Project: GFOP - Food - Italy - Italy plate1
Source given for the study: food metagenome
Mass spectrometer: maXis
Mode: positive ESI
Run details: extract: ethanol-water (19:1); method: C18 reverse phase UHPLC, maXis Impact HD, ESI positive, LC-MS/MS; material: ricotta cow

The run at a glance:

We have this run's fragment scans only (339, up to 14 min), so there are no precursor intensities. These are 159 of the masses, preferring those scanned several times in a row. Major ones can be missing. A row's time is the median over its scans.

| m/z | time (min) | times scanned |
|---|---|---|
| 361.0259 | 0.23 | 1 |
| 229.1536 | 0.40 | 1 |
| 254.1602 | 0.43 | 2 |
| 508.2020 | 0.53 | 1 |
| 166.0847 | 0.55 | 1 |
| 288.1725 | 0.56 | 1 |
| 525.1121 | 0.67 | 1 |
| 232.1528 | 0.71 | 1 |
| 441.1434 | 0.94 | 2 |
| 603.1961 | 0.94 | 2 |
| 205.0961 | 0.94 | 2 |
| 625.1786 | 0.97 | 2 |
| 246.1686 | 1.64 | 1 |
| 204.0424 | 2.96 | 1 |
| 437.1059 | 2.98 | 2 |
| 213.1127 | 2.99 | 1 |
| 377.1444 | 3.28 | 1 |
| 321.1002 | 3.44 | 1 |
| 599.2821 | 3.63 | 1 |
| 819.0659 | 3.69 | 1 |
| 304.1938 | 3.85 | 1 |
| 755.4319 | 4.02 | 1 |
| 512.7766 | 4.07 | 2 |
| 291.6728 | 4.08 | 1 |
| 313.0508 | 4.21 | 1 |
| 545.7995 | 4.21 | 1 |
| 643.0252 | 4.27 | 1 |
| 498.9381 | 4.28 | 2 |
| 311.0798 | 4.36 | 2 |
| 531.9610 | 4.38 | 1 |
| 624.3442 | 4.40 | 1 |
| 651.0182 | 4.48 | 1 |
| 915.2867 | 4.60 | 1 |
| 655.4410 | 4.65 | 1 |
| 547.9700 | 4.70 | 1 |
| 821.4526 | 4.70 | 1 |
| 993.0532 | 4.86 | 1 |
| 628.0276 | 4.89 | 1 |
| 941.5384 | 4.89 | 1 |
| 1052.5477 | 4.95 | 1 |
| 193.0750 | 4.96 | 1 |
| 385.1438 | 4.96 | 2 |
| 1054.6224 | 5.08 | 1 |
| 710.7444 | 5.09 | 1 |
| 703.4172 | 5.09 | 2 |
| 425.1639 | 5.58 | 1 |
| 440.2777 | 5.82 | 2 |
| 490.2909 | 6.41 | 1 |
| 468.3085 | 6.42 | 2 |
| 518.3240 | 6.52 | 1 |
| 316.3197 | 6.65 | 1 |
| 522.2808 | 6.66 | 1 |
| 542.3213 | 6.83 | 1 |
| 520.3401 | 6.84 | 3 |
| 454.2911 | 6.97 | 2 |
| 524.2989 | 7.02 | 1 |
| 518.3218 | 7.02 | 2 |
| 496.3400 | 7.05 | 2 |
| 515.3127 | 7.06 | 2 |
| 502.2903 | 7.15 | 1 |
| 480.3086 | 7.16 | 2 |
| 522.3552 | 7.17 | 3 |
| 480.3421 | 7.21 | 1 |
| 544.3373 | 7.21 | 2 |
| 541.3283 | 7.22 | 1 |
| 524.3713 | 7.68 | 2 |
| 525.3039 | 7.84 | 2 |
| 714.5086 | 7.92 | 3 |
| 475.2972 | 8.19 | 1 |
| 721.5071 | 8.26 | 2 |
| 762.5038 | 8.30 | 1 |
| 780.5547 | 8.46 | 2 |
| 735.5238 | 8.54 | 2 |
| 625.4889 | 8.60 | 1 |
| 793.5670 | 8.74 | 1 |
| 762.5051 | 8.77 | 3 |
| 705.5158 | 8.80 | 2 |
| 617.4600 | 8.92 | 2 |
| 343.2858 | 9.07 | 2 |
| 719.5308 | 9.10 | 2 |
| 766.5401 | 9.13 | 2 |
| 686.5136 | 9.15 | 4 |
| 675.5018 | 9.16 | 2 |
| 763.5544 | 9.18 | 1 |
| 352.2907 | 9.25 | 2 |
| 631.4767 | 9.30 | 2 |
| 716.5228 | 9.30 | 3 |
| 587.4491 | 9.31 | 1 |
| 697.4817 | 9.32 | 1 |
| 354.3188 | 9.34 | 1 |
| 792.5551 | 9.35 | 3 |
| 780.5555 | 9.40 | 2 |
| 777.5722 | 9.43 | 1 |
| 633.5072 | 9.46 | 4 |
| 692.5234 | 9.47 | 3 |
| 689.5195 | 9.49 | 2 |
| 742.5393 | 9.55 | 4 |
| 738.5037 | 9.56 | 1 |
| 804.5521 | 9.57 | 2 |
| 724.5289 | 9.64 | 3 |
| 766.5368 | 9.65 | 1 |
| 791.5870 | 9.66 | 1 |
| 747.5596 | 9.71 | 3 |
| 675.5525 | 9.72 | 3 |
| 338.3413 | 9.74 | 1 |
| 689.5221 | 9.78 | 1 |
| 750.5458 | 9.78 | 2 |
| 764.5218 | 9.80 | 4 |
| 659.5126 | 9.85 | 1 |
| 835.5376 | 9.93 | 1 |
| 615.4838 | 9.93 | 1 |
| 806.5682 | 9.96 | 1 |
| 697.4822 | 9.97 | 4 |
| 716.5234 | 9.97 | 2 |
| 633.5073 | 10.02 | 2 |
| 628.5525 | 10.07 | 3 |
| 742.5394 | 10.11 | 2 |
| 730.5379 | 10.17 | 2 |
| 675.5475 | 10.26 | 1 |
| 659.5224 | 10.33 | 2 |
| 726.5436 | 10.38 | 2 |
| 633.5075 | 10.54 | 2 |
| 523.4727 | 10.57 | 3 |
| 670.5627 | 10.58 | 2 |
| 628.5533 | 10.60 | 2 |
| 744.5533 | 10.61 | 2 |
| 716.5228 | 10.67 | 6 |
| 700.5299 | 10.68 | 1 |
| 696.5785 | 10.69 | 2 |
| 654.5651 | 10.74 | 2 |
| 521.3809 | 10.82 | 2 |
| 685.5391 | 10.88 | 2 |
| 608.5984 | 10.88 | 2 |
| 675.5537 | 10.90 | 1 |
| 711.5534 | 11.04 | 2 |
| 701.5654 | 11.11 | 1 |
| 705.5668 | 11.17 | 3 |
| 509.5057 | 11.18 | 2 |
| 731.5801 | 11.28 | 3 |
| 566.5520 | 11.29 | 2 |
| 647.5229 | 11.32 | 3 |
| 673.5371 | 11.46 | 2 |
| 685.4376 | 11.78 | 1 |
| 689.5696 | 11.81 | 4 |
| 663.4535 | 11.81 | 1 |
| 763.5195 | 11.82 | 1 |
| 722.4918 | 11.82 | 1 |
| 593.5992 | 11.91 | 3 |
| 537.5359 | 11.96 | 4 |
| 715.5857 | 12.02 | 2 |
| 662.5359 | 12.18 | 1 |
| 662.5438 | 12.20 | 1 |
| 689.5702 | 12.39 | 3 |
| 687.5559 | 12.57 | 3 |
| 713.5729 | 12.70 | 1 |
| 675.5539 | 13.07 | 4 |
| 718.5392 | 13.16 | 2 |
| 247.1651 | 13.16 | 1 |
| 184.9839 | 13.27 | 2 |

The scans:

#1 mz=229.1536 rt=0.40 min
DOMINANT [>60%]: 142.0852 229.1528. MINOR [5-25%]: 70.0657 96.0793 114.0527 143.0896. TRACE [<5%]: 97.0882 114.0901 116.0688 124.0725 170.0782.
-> [M]+ of C11H21N2O3; best candidate, uncertain: Tmap, CC(C(=O)N1CCCC1C(=O)[O-])[N+](C)(C)C. Estimated probability 0.69.
Possible structures (probability):
Tmap, CC(C(=O)N1CCCC1C(=O)[O-])[N+](C)(C)C as [M]+ 0.69
C[N+](C)(C)CCC(=O)N1CCCC1C(=O)O as [M]+ (in silico) 0.03
not listed 0.28
Assigned peaks:
m/z 96.0793 C6H10N+
m/z 114.0901 C6H12NO+
m/z 142.0852 C7H12NO2+ (loss of C4H9NO)
m/z 229.1528 C11H21N2O3+ (precursor)

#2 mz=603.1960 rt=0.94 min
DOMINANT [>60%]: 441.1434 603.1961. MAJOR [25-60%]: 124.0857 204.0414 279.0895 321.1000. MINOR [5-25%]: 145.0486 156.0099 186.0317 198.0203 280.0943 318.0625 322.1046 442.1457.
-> [M+H]+ of C24H34N4O12S; a weak lead is Cc1cc(C)nc(NS(=O)(=O)c2ccc(NC3OC(CO)C(OC4OC(CO)C(O)C(O)C4O)C(O)C3O)cc2)n1 or something close to it. Estimated probability 0.63. Class: Benzene and substituted derivatives.
Assigned peaks:
m/z 124.0857 C6H10N3+
m/z 145.0486 C6H9O4+
m/z 156.0099 C6H6NO2S+
m/z 198.0203 C8H8NO3S+
m/z 603.1961 C24H35N4O12S+ (precursor)

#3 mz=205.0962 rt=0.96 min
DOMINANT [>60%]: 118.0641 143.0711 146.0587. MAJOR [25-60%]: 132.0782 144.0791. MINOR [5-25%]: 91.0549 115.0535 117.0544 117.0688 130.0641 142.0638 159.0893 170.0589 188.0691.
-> Level 2: Tryptophan | C11H12N2O2 | [M+H]+ | NC(Cc1c[nH]c2ccccc12)C(=O)O.
Assigned peaks:
m/z 115.0535 C9H7+ (loss of C2H6N2O2)
m/z 117.0688 C9H9+ (loss of C2H4N2O2)
m/z 118.0641 C8H8N+ (loss of C3H5NO2)
m/z 130.0641 C9H8N+ indolylmethyl (quinolinium)
m/z 142.0638 C10H8N+ (loss of CH5NO2)
m/z 143.0711 C10H9N+•
m/z 144.0791 C10H10N+ (loss of CH3NO2)
m/z 146.0587 C9H8NO+ (loss of C2H5NO)
m/z 170.0589 C11H8NO+ (loss of H2O + NH3)
m/z 188.0691 C11H10NO2+ (loss of NH3)

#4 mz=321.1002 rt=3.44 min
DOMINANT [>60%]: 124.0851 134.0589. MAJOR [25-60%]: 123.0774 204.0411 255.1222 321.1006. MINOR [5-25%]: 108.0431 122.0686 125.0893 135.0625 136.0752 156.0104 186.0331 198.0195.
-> [M+H]+, C14H16N4O3S, CC(=O)Nc1ccc(S(=O)(=O)Nc2nc(C)cc(C)n2)cc1, N4-Acetylsulfamethazine [level 2].
Assigned peaks:
m/z 108.0431 C6H6NO+
m/z 123.0774 C6H9N3+•
m/z 124.0851 C6H10N3+
m/z 134.0589 C8H8NO+
m/z 136.0752 C8H10NO+
m/z 156.0104 C6H6NO2S+
m/z 186.0331 C8H10O3S+•
m/z 198.0195 C8H8NO3S+
m/z 255.1222 C14H15N4O+ (loss of H2O2S)
m/z 321.1006 C14H17N4O3S+ (precursor)

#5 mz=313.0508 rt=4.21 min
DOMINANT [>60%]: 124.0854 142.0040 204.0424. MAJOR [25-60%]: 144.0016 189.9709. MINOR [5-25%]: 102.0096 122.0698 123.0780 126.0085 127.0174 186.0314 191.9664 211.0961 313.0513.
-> [M+H]+ of C12H13ClN4O2S; best candidate, uncertain: Cc1cc(C)nc(NS(=O)(=O)c2ccc(N)c(Cl)c2)n1. Estimated probability 0.65. Class: Benzene and substituted derivatives.
Possible structures for C12H13ClN4O2S [M+H]+ (probability):
Cc1cc(C)nc(NS(=O)(=O)c2ccc(N)c(Cl)c2)n1 0.65
Cc1cc(C)nc(NS(=O)(=O)c2ccc(N)cc2Cl)n1 0.05
not listed 0.30
Assigned peaks:
m/z 102.0096 C4H5ClN+
m/z 122.0698 C6H8N3+
m/z 123.0780 C6H9N3+•
m/z 124.0854 C6H10N3+
m/z 126.0085 C6H5ClN+
m/z 142.0040 C6H5ClNO+
m/z 186.0314 C6H8N3O2S+
m/z 189.9709 C6H5ClNO2S+
m/z 204.0424 C11H9ClN2+•
m/z 211.0961 C12H11N4+
m/z 313.0513 C12H14ClN4O2S+ (precursor)

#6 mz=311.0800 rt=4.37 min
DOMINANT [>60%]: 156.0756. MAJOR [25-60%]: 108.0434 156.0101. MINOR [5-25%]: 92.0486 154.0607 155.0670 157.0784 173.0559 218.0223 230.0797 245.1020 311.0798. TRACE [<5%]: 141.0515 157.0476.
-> [M+H]+ of C12H14N4O4S, probably Sulfadimethoxine, COc1cc(NS(=O)(=O)c2ccc(N)cc2)nc(OC)n1. Estimated probability 0.79. Class: Benzene and substituted derivatives.
Possible structures for C12H14N4O4S [M+H]+ (probability):
Sulfadimethoxine, COc1cc(NS(=O)(=O)c2ccc(N)cc2)nc(OC)n1 0.79
sulphamoprine, COc1cc(OC)nc(NS(=O)(=O)c2ccc(N)cc2)n1 0.09
Sulfadoxine, COc1ncnc(NS(=O)(=O)c2ccc(N)cc2)c1OC 0.05
not listed 0.07
Assigned peaks:
m/z 92.0486 C6H6N+
m/z 108.0434 C6H6NO+
m/z 154.0607 C6H8N3O2+
m/z 156.0101 C6H6NO2S+
m/z 156.0756 C6H10N3O2+
m/z 218.0223 C6H8N3O4S+ (loss of C6H7N)
m/z 245.1020 C12H13N4O2+ (loss of H2O2S)
m/z 311.0798 C12H15N4O4S+ (precursor)

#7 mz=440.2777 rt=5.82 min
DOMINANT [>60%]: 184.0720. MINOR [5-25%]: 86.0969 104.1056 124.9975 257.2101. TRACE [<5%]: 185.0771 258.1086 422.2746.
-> lysophosphatidylcholine; LPC 12:0; C20H42NO7P; [M+H]+. The spectrum gives chain length, not branching or attachment site.
Assigned peaks:
m/z 104.1056 C5H14NO+
m/z 257.2101 C15H29O3+

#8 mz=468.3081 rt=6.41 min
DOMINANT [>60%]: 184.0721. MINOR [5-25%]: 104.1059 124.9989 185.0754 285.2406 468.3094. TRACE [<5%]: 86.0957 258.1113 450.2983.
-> Level 3: LPC 14:0 | C22H46NO7P | [M+H]+.
Assigned peaks:
m/z 86.0957 C5H12N+
m/z 104.1059 C5H14NO+
m/z 124.9989 C2H6O4P+
m/z 285.2406 C17H33O3+
m/z 468.3094 C22H47NO7P+ (precursor)

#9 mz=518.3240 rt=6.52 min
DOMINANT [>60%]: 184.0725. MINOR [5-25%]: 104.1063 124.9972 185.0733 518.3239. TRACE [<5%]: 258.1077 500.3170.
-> [M+H]+ of LPC 18:3, C26H48NO7P (rule-based lipid annotation).
Assigned peaks:
m/z 104.1063 C5H14NO+
m/z 258.1077 C8H21NO6P+
m/z 518.3239 C26H49NO7P+ (precursor)

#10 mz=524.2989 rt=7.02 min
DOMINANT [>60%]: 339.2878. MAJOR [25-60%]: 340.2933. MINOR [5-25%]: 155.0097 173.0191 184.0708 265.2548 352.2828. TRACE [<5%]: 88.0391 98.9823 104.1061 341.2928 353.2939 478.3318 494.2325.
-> Level 3: C24H46NO9P | [M+H]+ | LPS 18:1 or isomer.
Assigned peaks:
m/z 88.0391 C3H6NO2+
m/z 155.0097 C3H8O5P+
m/z 173.0191 C3H10O6P+
m/z 339.2878 C21H39O3+
m/z 352.2828 C21H38NO3+

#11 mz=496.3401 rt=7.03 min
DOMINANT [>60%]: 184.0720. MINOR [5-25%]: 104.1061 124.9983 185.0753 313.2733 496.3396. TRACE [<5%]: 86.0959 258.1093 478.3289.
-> Level 3: LPC 16:0 | C24H50NO7P | [M+H]+.
Assigned peaks:
m/z 86.0959 C5H12N+
m/z 104.1061 C5H14NO+
m/z 124.9983 C2H6O4P+
m/z 496.3396 C24H51NO7P+ (precursor)

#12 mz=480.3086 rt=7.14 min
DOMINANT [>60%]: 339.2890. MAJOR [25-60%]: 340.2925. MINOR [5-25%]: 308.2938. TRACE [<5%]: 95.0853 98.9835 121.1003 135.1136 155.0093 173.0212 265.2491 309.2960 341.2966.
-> [M+H]+ of LPE 18:1, C23H46NO7P (rule-based lipid annotation).
Assigned peaks:
m/z 265.2491 C18H33O+
m/z 308.2938 C20H38NO+

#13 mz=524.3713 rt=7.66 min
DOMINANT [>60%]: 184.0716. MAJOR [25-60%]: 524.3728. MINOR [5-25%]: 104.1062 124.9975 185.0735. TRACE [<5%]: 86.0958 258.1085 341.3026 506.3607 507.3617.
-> Lipid: LPC 18:0 (C26H54NO7P, [M+H]+).
Assigned peaks:
m/z 104.1062 C5H14NO+
m/z 341.3026 C21H41O3+
m/z 524.3728 C26H55NO7P+ (precursor)

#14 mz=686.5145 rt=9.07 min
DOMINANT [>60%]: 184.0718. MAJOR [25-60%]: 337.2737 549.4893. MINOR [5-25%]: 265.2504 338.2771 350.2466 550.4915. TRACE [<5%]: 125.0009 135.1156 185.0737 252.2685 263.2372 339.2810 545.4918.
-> Lipid: PC O-30:3 (C38H72NO7P, [M+H]+).
Assigned peaks:
m/z 265.2504 C18H33O+
m/z 337.2737 C24H35N+•
m/z 350.2466 C24H32NO+
m/z 545.4918 C36H65O3+

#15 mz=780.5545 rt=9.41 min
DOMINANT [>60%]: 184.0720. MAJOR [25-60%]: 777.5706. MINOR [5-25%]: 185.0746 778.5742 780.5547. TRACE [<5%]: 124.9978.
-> Lipid: PC 36:5 (C44H78NO8P, [M+H]+).

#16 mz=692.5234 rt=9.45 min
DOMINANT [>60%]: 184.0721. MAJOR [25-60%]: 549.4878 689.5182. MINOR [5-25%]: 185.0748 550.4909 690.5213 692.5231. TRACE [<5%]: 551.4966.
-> Lipid: PC 29:0 (C37H74NO8P, [M+H]+).

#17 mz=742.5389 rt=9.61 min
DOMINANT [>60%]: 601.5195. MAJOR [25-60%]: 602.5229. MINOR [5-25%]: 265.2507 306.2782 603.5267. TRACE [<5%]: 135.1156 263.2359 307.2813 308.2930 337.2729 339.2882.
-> Level 3: PE 36:3 | C41H76NO8P | [M+H]+. Sum composition; the individual chains are not resolved.
Assigned peaks:
m/z 263.2359 C18H31O+
m/z 265.2507 C18H33O+
m/z 306.2782 C20H36NO+

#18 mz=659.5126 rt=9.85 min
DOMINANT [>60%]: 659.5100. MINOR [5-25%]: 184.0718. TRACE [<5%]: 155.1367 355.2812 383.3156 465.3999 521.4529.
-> [M+H]+ of SM 31:2;O2, C36H71N2O6P (rule-based lipid annotation).
Assigned peaks:
m/z 465.3999 C28H53N2O3+
m/z 659.5100 C36H72N2O6P+ (precursor)

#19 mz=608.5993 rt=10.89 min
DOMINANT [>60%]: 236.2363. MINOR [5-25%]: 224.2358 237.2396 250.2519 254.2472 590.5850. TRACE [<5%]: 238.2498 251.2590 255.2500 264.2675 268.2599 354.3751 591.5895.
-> A weak lead: Cer 39:1;O2, C39H77NO3, [M+H]+. Estimated probability 0.66.
Assigned peaks:
m/z 224.2358 C15H30N+
m/z 236.2363 C16H30N+
m/z 250.2519 C17H32N+
m/z 254.2472 C16H32NO+
m/z 590.5850 C39H76NO2+ (loss of H2O)

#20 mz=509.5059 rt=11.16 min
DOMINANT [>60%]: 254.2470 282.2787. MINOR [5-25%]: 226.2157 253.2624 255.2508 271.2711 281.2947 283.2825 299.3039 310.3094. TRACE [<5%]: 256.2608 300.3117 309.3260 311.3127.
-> [M+H]+ of C32H64N2O2; a weak lead is N-[2-(tetradecanoylamino)ethyl]hexadecanamide, CCCCCCCCCCCCCCCC(=O)NCCNC(=O)CCCCCCCCCCCCC or something close to it. Estimated probability 0.50. Class: Fatty Acyls.
Assigned peaks:
m/z 226.2157 C14H28NO+
m/z 253.2624 C16H33N2+
m/z 254.2470 C16H32NO+
m/z 271.2711 C16H35N2O+
m/z 299.3039 C18H39N2O+
m/z 310.3094 C20H40NO+

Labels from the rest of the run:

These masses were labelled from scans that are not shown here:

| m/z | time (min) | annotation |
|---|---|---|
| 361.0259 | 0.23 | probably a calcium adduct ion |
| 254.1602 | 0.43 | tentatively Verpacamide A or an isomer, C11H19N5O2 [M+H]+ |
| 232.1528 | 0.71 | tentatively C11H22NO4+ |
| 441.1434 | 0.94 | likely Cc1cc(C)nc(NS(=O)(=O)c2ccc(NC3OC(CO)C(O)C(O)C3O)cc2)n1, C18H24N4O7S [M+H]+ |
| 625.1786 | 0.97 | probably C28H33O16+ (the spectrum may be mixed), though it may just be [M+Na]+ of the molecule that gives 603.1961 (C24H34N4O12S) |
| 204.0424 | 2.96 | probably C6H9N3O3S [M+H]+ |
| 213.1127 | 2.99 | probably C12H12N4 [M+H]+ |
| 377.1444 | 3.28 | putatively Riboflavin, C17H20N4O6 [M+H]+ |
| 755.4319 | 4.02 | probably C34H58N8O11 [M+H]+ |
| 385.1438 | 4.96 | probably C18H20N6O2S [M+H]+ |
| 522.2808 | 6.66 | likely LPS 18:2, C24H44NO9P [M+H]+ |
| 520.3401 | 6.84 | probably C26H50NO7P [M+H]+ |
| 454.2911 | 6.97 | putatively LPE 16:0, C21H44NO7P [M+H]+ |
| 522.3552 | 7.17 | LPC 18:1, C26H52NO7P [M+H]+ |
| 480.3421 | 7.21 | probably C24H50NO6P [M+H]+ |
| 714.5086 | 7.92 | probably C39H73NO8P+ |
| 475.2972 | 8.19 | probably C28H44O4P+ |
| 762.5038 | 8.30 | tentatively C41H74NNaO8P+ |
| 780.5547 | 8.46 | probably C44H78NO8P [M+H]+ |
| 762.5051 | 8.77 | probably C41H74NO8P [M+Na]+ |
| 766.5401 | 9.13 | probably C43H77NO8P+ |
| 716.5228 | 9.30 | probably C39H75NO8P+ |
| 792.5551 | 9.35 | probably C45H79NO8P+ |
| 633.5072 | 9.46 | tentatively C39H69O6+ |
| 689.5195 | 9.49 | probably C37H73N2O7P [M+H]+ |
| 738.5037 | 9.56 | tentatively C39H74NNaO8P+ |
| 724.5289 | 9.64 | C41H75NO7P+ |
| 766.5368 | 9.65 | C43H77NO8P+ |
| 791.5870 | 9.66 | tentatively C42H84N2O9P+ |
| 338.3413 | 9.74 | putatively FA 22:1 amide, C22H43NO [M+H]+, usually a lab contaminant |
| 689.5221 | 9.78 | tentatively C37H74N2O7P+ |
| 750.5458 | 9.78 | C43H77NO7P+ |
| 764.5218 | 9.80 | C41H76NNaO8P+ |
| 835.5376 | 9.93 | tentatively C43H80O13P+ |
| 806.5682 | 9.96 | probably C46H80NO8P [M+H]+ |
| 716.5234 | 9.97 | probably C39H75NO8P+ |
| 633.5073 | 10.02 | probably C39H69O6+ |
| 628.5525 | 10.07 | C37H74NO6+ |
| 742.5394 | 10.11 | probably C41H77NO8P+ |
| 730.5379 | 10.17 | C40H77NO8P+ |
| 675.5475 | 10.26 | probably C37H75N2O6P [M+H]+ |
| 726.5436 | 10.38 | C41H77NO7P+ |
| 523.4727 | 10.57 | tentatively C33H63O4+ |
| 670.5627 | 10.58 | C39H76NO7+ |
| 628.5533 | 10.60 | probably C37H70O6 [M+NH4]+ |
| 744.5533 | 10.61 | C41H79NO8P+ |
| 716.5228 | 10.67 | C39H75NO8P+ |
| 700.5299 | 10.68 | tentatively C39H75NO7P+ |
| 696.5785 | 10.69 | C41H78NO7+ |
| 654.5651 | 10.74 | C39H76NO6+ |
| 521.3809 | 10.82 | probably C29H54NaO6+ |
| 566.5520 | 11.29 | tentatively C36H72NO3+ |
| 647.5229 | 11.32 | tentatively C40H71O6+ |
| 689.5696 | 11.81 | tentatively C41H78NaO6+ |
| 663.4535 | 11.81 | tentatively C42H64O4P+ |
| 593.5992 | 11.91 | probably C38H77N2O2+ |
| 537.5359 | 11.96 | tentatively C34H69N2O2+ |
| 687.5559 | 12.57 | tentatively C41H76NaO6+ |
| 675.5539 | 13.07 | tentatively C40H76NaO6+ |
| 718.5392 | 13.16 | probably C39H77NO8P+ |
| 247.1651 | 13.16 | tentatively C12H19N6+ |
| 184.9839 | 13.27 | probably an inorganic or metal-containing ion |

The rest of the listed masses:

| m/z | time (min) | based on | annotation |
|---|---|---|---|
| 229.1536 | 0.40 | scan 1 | tentatively Tmap, C11H21N2O3 [M]+ |
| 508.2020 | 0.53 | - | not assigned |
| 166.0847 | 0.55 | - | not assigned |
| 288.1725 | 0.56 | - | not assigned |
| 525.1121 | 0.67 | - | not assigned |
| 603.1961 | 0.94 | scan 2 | tentatively Cc1cc(C)nc(NS(=O)(=O)c2ccc(NC3OC(CO)C(OC4OC(CO)C(O)C(O)C4O)C(O)C3O)cc2)n1 or an isomer, C24H34N4O12S [M+H]+ |
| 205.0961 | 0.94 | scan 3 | putatively Tryptophan, C11H12N2O2 [M+H]+ |
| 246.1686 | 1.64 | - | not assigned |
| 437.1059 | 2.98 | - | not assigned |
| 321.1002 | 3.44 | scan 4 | putatively N4-Acetylsulfamethazine, C14H16N4O3S [M+H]+ |
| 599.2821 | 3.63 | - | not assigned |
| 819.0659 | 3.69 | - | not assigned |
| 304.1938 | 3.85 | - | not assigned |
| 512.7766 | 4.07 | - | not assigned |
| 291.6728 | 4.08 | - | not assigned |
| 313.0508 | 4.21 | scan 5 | tentatively Cc1cc(C)nc(NS(=O)(=O)c2ccc(N)c(Cl)c2)n1, C12H13ClN4O2S [M+H]+, often an added standard |
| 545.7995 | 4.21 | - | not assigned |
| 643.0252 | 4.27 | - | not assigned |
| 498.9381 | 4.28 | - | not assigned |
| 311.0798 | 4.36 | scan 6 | likely Sulfadimethoxine, C12H14N4O4S [M+H]+, often an added standard |
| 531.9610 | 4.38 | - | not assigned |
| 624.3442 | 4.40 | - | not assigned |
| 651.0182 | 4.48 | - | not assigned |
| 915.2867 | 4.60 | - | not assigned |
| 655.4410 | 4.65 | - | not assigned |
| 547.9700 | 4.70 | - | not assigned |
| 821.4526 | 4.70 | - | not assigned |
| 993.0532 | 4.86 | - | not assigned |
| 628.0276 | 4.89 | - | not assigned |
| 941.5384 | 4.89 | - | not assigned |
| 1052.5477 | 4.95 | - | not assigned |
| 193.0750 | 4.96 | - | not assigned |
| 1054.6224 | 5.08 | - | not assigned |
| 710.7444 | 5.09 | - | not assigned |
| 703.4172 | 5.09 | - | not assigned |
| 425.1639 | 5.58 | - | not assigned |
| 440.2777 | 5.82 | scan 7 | LPC 12:0, C20H42NO7P [M+H]+ |
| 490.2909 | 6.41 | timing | probably [M+Na]+ of the molecule that gives 468.3085 (LPC 14:0) |
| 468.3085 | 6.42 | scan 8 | LPC 14:0, C22H46NO7P [M+H]+ |
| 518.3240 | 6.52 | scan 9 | LPC 18:3, C26H48NO7P [M+H]+ |
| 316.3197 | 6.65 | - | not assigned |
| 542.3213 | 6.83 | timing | probably [M+Na]+ of the molecule that gives 520.3401 (C26H50NO7P) |
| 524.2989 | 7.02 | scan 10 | tentatively LPS 18:1 or an isomer, C24H46NO9P [M+H]+ |
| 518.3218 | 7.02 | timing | probably [M+Na]+ of the molecule that gives 496.3400 (LPC 16:0) |
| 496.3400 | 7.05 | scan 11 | LPC 16:0, C24H50NO7P [M+H]+ |
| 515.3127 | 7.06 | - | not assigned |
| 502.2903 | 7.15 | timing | probably [M+Na]+ of the molecule that gives 480.3086 (LPE 18:1) |
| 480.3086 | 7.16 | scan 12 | LPE 18:1, C23H46NO7P [M+H]+ |
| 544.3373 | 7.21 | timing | probably [M+Na]+ of the molecule that gives 522.3552 (LPC 18:1) |
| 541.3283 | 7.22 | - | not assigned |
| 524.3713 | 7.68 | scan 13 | LPC 18:0, C26H54NO7P [M+H]+ |
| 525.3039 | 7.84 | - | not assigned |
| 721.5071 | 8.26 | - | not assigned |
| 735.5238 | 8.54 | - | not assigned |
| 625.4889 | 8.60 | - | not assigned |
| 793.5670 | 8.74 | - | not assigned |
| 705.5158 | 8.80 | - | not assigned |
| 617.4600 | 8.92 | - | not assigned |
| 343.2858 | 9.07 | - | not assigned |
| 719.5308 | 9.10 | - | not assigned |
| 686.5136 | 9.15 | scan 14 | PC O-30:3, C38H72NO7P [M+H]+ |
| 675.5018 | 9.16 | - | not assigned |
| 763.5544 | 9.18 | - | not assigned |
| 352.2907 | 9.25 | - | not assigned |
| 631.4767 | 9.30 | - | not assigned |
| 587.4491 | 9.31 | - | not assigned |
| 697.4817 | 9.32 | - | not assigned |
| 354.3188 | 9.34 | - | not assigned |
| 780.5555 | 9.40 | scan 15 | PC 36:5, C44H78NO8P [M+H]+ |
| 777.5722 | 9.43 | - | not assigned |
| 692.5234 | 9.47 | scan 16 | PC 29:0, C37H74NO8P [M+H]+ |
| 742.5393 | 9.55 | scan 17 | PE 36:3, C41H76NO8P [M+H]+ |
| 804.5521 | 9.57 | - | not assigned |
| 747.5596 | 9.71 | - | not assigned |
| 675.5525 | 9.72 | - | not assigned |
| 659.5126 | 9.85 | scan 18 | SM 31:2;O2, C36H71N2O6P [M+H]+ |
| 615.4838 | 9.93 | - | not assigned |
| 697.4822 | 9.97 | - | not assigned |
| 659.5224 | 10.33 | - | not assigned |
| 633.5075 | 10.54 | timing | probably [M+Na]+ of the molecule that gives 628.5533 (C37H70O6) |
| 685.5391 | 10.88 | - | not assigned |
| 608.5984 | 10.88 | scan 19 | tentatively Cer 39:1;O2, C39H77NO3 [M+H]+ |
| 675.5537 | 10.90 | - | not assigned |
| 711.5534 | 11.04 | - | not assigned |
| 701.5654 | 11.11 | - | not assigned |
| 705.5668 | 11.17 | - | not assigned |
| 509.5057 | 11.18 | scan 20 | tentatively N-[2-(tetradecanoylamino)ethyl]hexadecanamide or an isomer, C32H64N2O2 [M+H]+, usually a lab contaminant |
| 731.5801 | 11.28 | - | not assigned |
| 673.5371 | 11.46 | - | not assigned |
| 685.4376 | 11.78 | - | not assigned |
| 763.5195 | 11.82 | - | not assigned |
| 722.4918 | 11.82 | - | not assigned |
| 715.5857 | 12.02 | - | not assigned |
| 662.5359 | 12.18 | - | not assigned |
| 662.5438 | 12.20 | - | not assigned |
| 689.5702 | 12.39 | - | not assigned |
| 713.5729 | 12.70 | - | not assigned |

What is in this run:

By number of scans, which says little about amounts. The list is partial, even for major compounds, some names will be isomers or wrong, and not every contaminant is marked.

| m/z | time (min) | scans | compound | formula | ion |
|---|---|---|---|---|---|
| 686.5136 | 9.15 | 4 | PC O-30:3 | C38H72NO7P | [M+H]+ |
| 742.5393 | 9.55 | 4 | PE 36:3 | C41H76NO8P | [M+H]+ |
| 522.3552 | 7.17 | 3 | LPC 18:1 | C26H52NO7P | [M+H]+ |
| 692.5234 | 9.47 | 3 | PC 29:0 | C37H74NO8P | [M+H]+ |
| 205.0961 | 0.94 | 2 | putatively Tryptophan | C11H12N2O2 | [M+H]+ |
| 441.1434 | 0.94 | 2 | likely Cc1cc(C)nc(NS(=O)(=O)c2ccc(NC3OC(CO)C(O)C(O)C3O)cc2)n1 | C18H24N4O7S | [M+H]+ |
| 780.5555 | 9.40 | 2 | PC 36:5 | C44H78NO8P | [M+H]+ |
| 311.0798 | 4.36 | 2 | likely Sulfadimethoxine, often an added standard | C12H14N4O4S | [M+H]+ |
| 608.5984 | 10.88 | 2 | tentatively Cer 39:1;O2 | C39H77NO3 | [M+H]+ |
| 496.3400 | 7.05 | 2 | LPC 16:0 | C24H50NO7P | [M+H]+ |
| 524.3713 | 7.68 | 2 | LPC 18:0 | C26H54NO7P | [M+H]+ |
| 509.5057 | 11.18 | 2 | tentatively N-[2-(tetradecanoylamino)ethyl]hexadecanamide or an isomer, usually a lab contaminant | C32H64N2O2 | [M+H]+ |
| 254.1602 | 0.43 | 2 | tentatively Verpacamide A or an isomer | C11H19N5O2 | [M+H]+ |
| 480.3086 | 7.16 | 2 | LPE 18:1 | C23H46NO7P | [M+H]+ |
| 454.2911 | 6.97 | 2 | putatively LPE 16:0 | C21H44NO7P | [M+H]+ |
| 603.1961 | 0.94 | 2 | tentatively Cc1cc(C)nc(NS(=O)(=O)c2ccc(NC3OC(CO)C(OC4OC(CO)C(O)C(O)C4O)C(O)C3O)cc2)n1 or an isomer | C24H34N4O12S | [M+H]+ |
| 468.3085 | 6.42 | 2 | LPC 14:0 | C22H46NO7P | [M+H]+ |
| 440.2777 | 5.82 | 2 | LPC 12:0 | C20H42NO7P | [M+H]+ |
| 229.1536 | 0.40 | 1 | tentatively Tmap | C11H21N2O3 | [M]+ |
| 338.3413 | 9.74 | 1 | putatively FA 22:1 amide, usually a lab contaminant | C22H43NO | [M+H]+ |
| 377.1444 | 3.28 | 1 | putatively Riboflavin | C17H20N4O6 | [M+H]+ |
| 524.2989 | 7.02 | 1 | tentatively LPS 18:1 or an isomer | C24H46NO9P | [M+H]+ |
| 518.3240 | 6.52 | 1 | LPC 18:3 | C26H48NO7P | [M+H]+ |
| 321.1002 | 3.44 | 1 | putatively N4-Acetylsulfamethazine | C14H16N4O3S | [M+H]+ |
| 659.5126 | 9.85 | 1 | SM 31:2;O2 | C36H71N2O6P | [M+H]+ |
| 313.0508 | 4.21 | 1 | tentatively Cc1cc(C)nc(NS(=O)(=O)c2ccc(N)c(Cl)c2)n1, often an added standard | C12H13ClN4O2S | [M+H]+ |
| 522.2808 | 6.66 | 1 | likely LPS 18:2 | C24H44NO9P | [M+H]+ |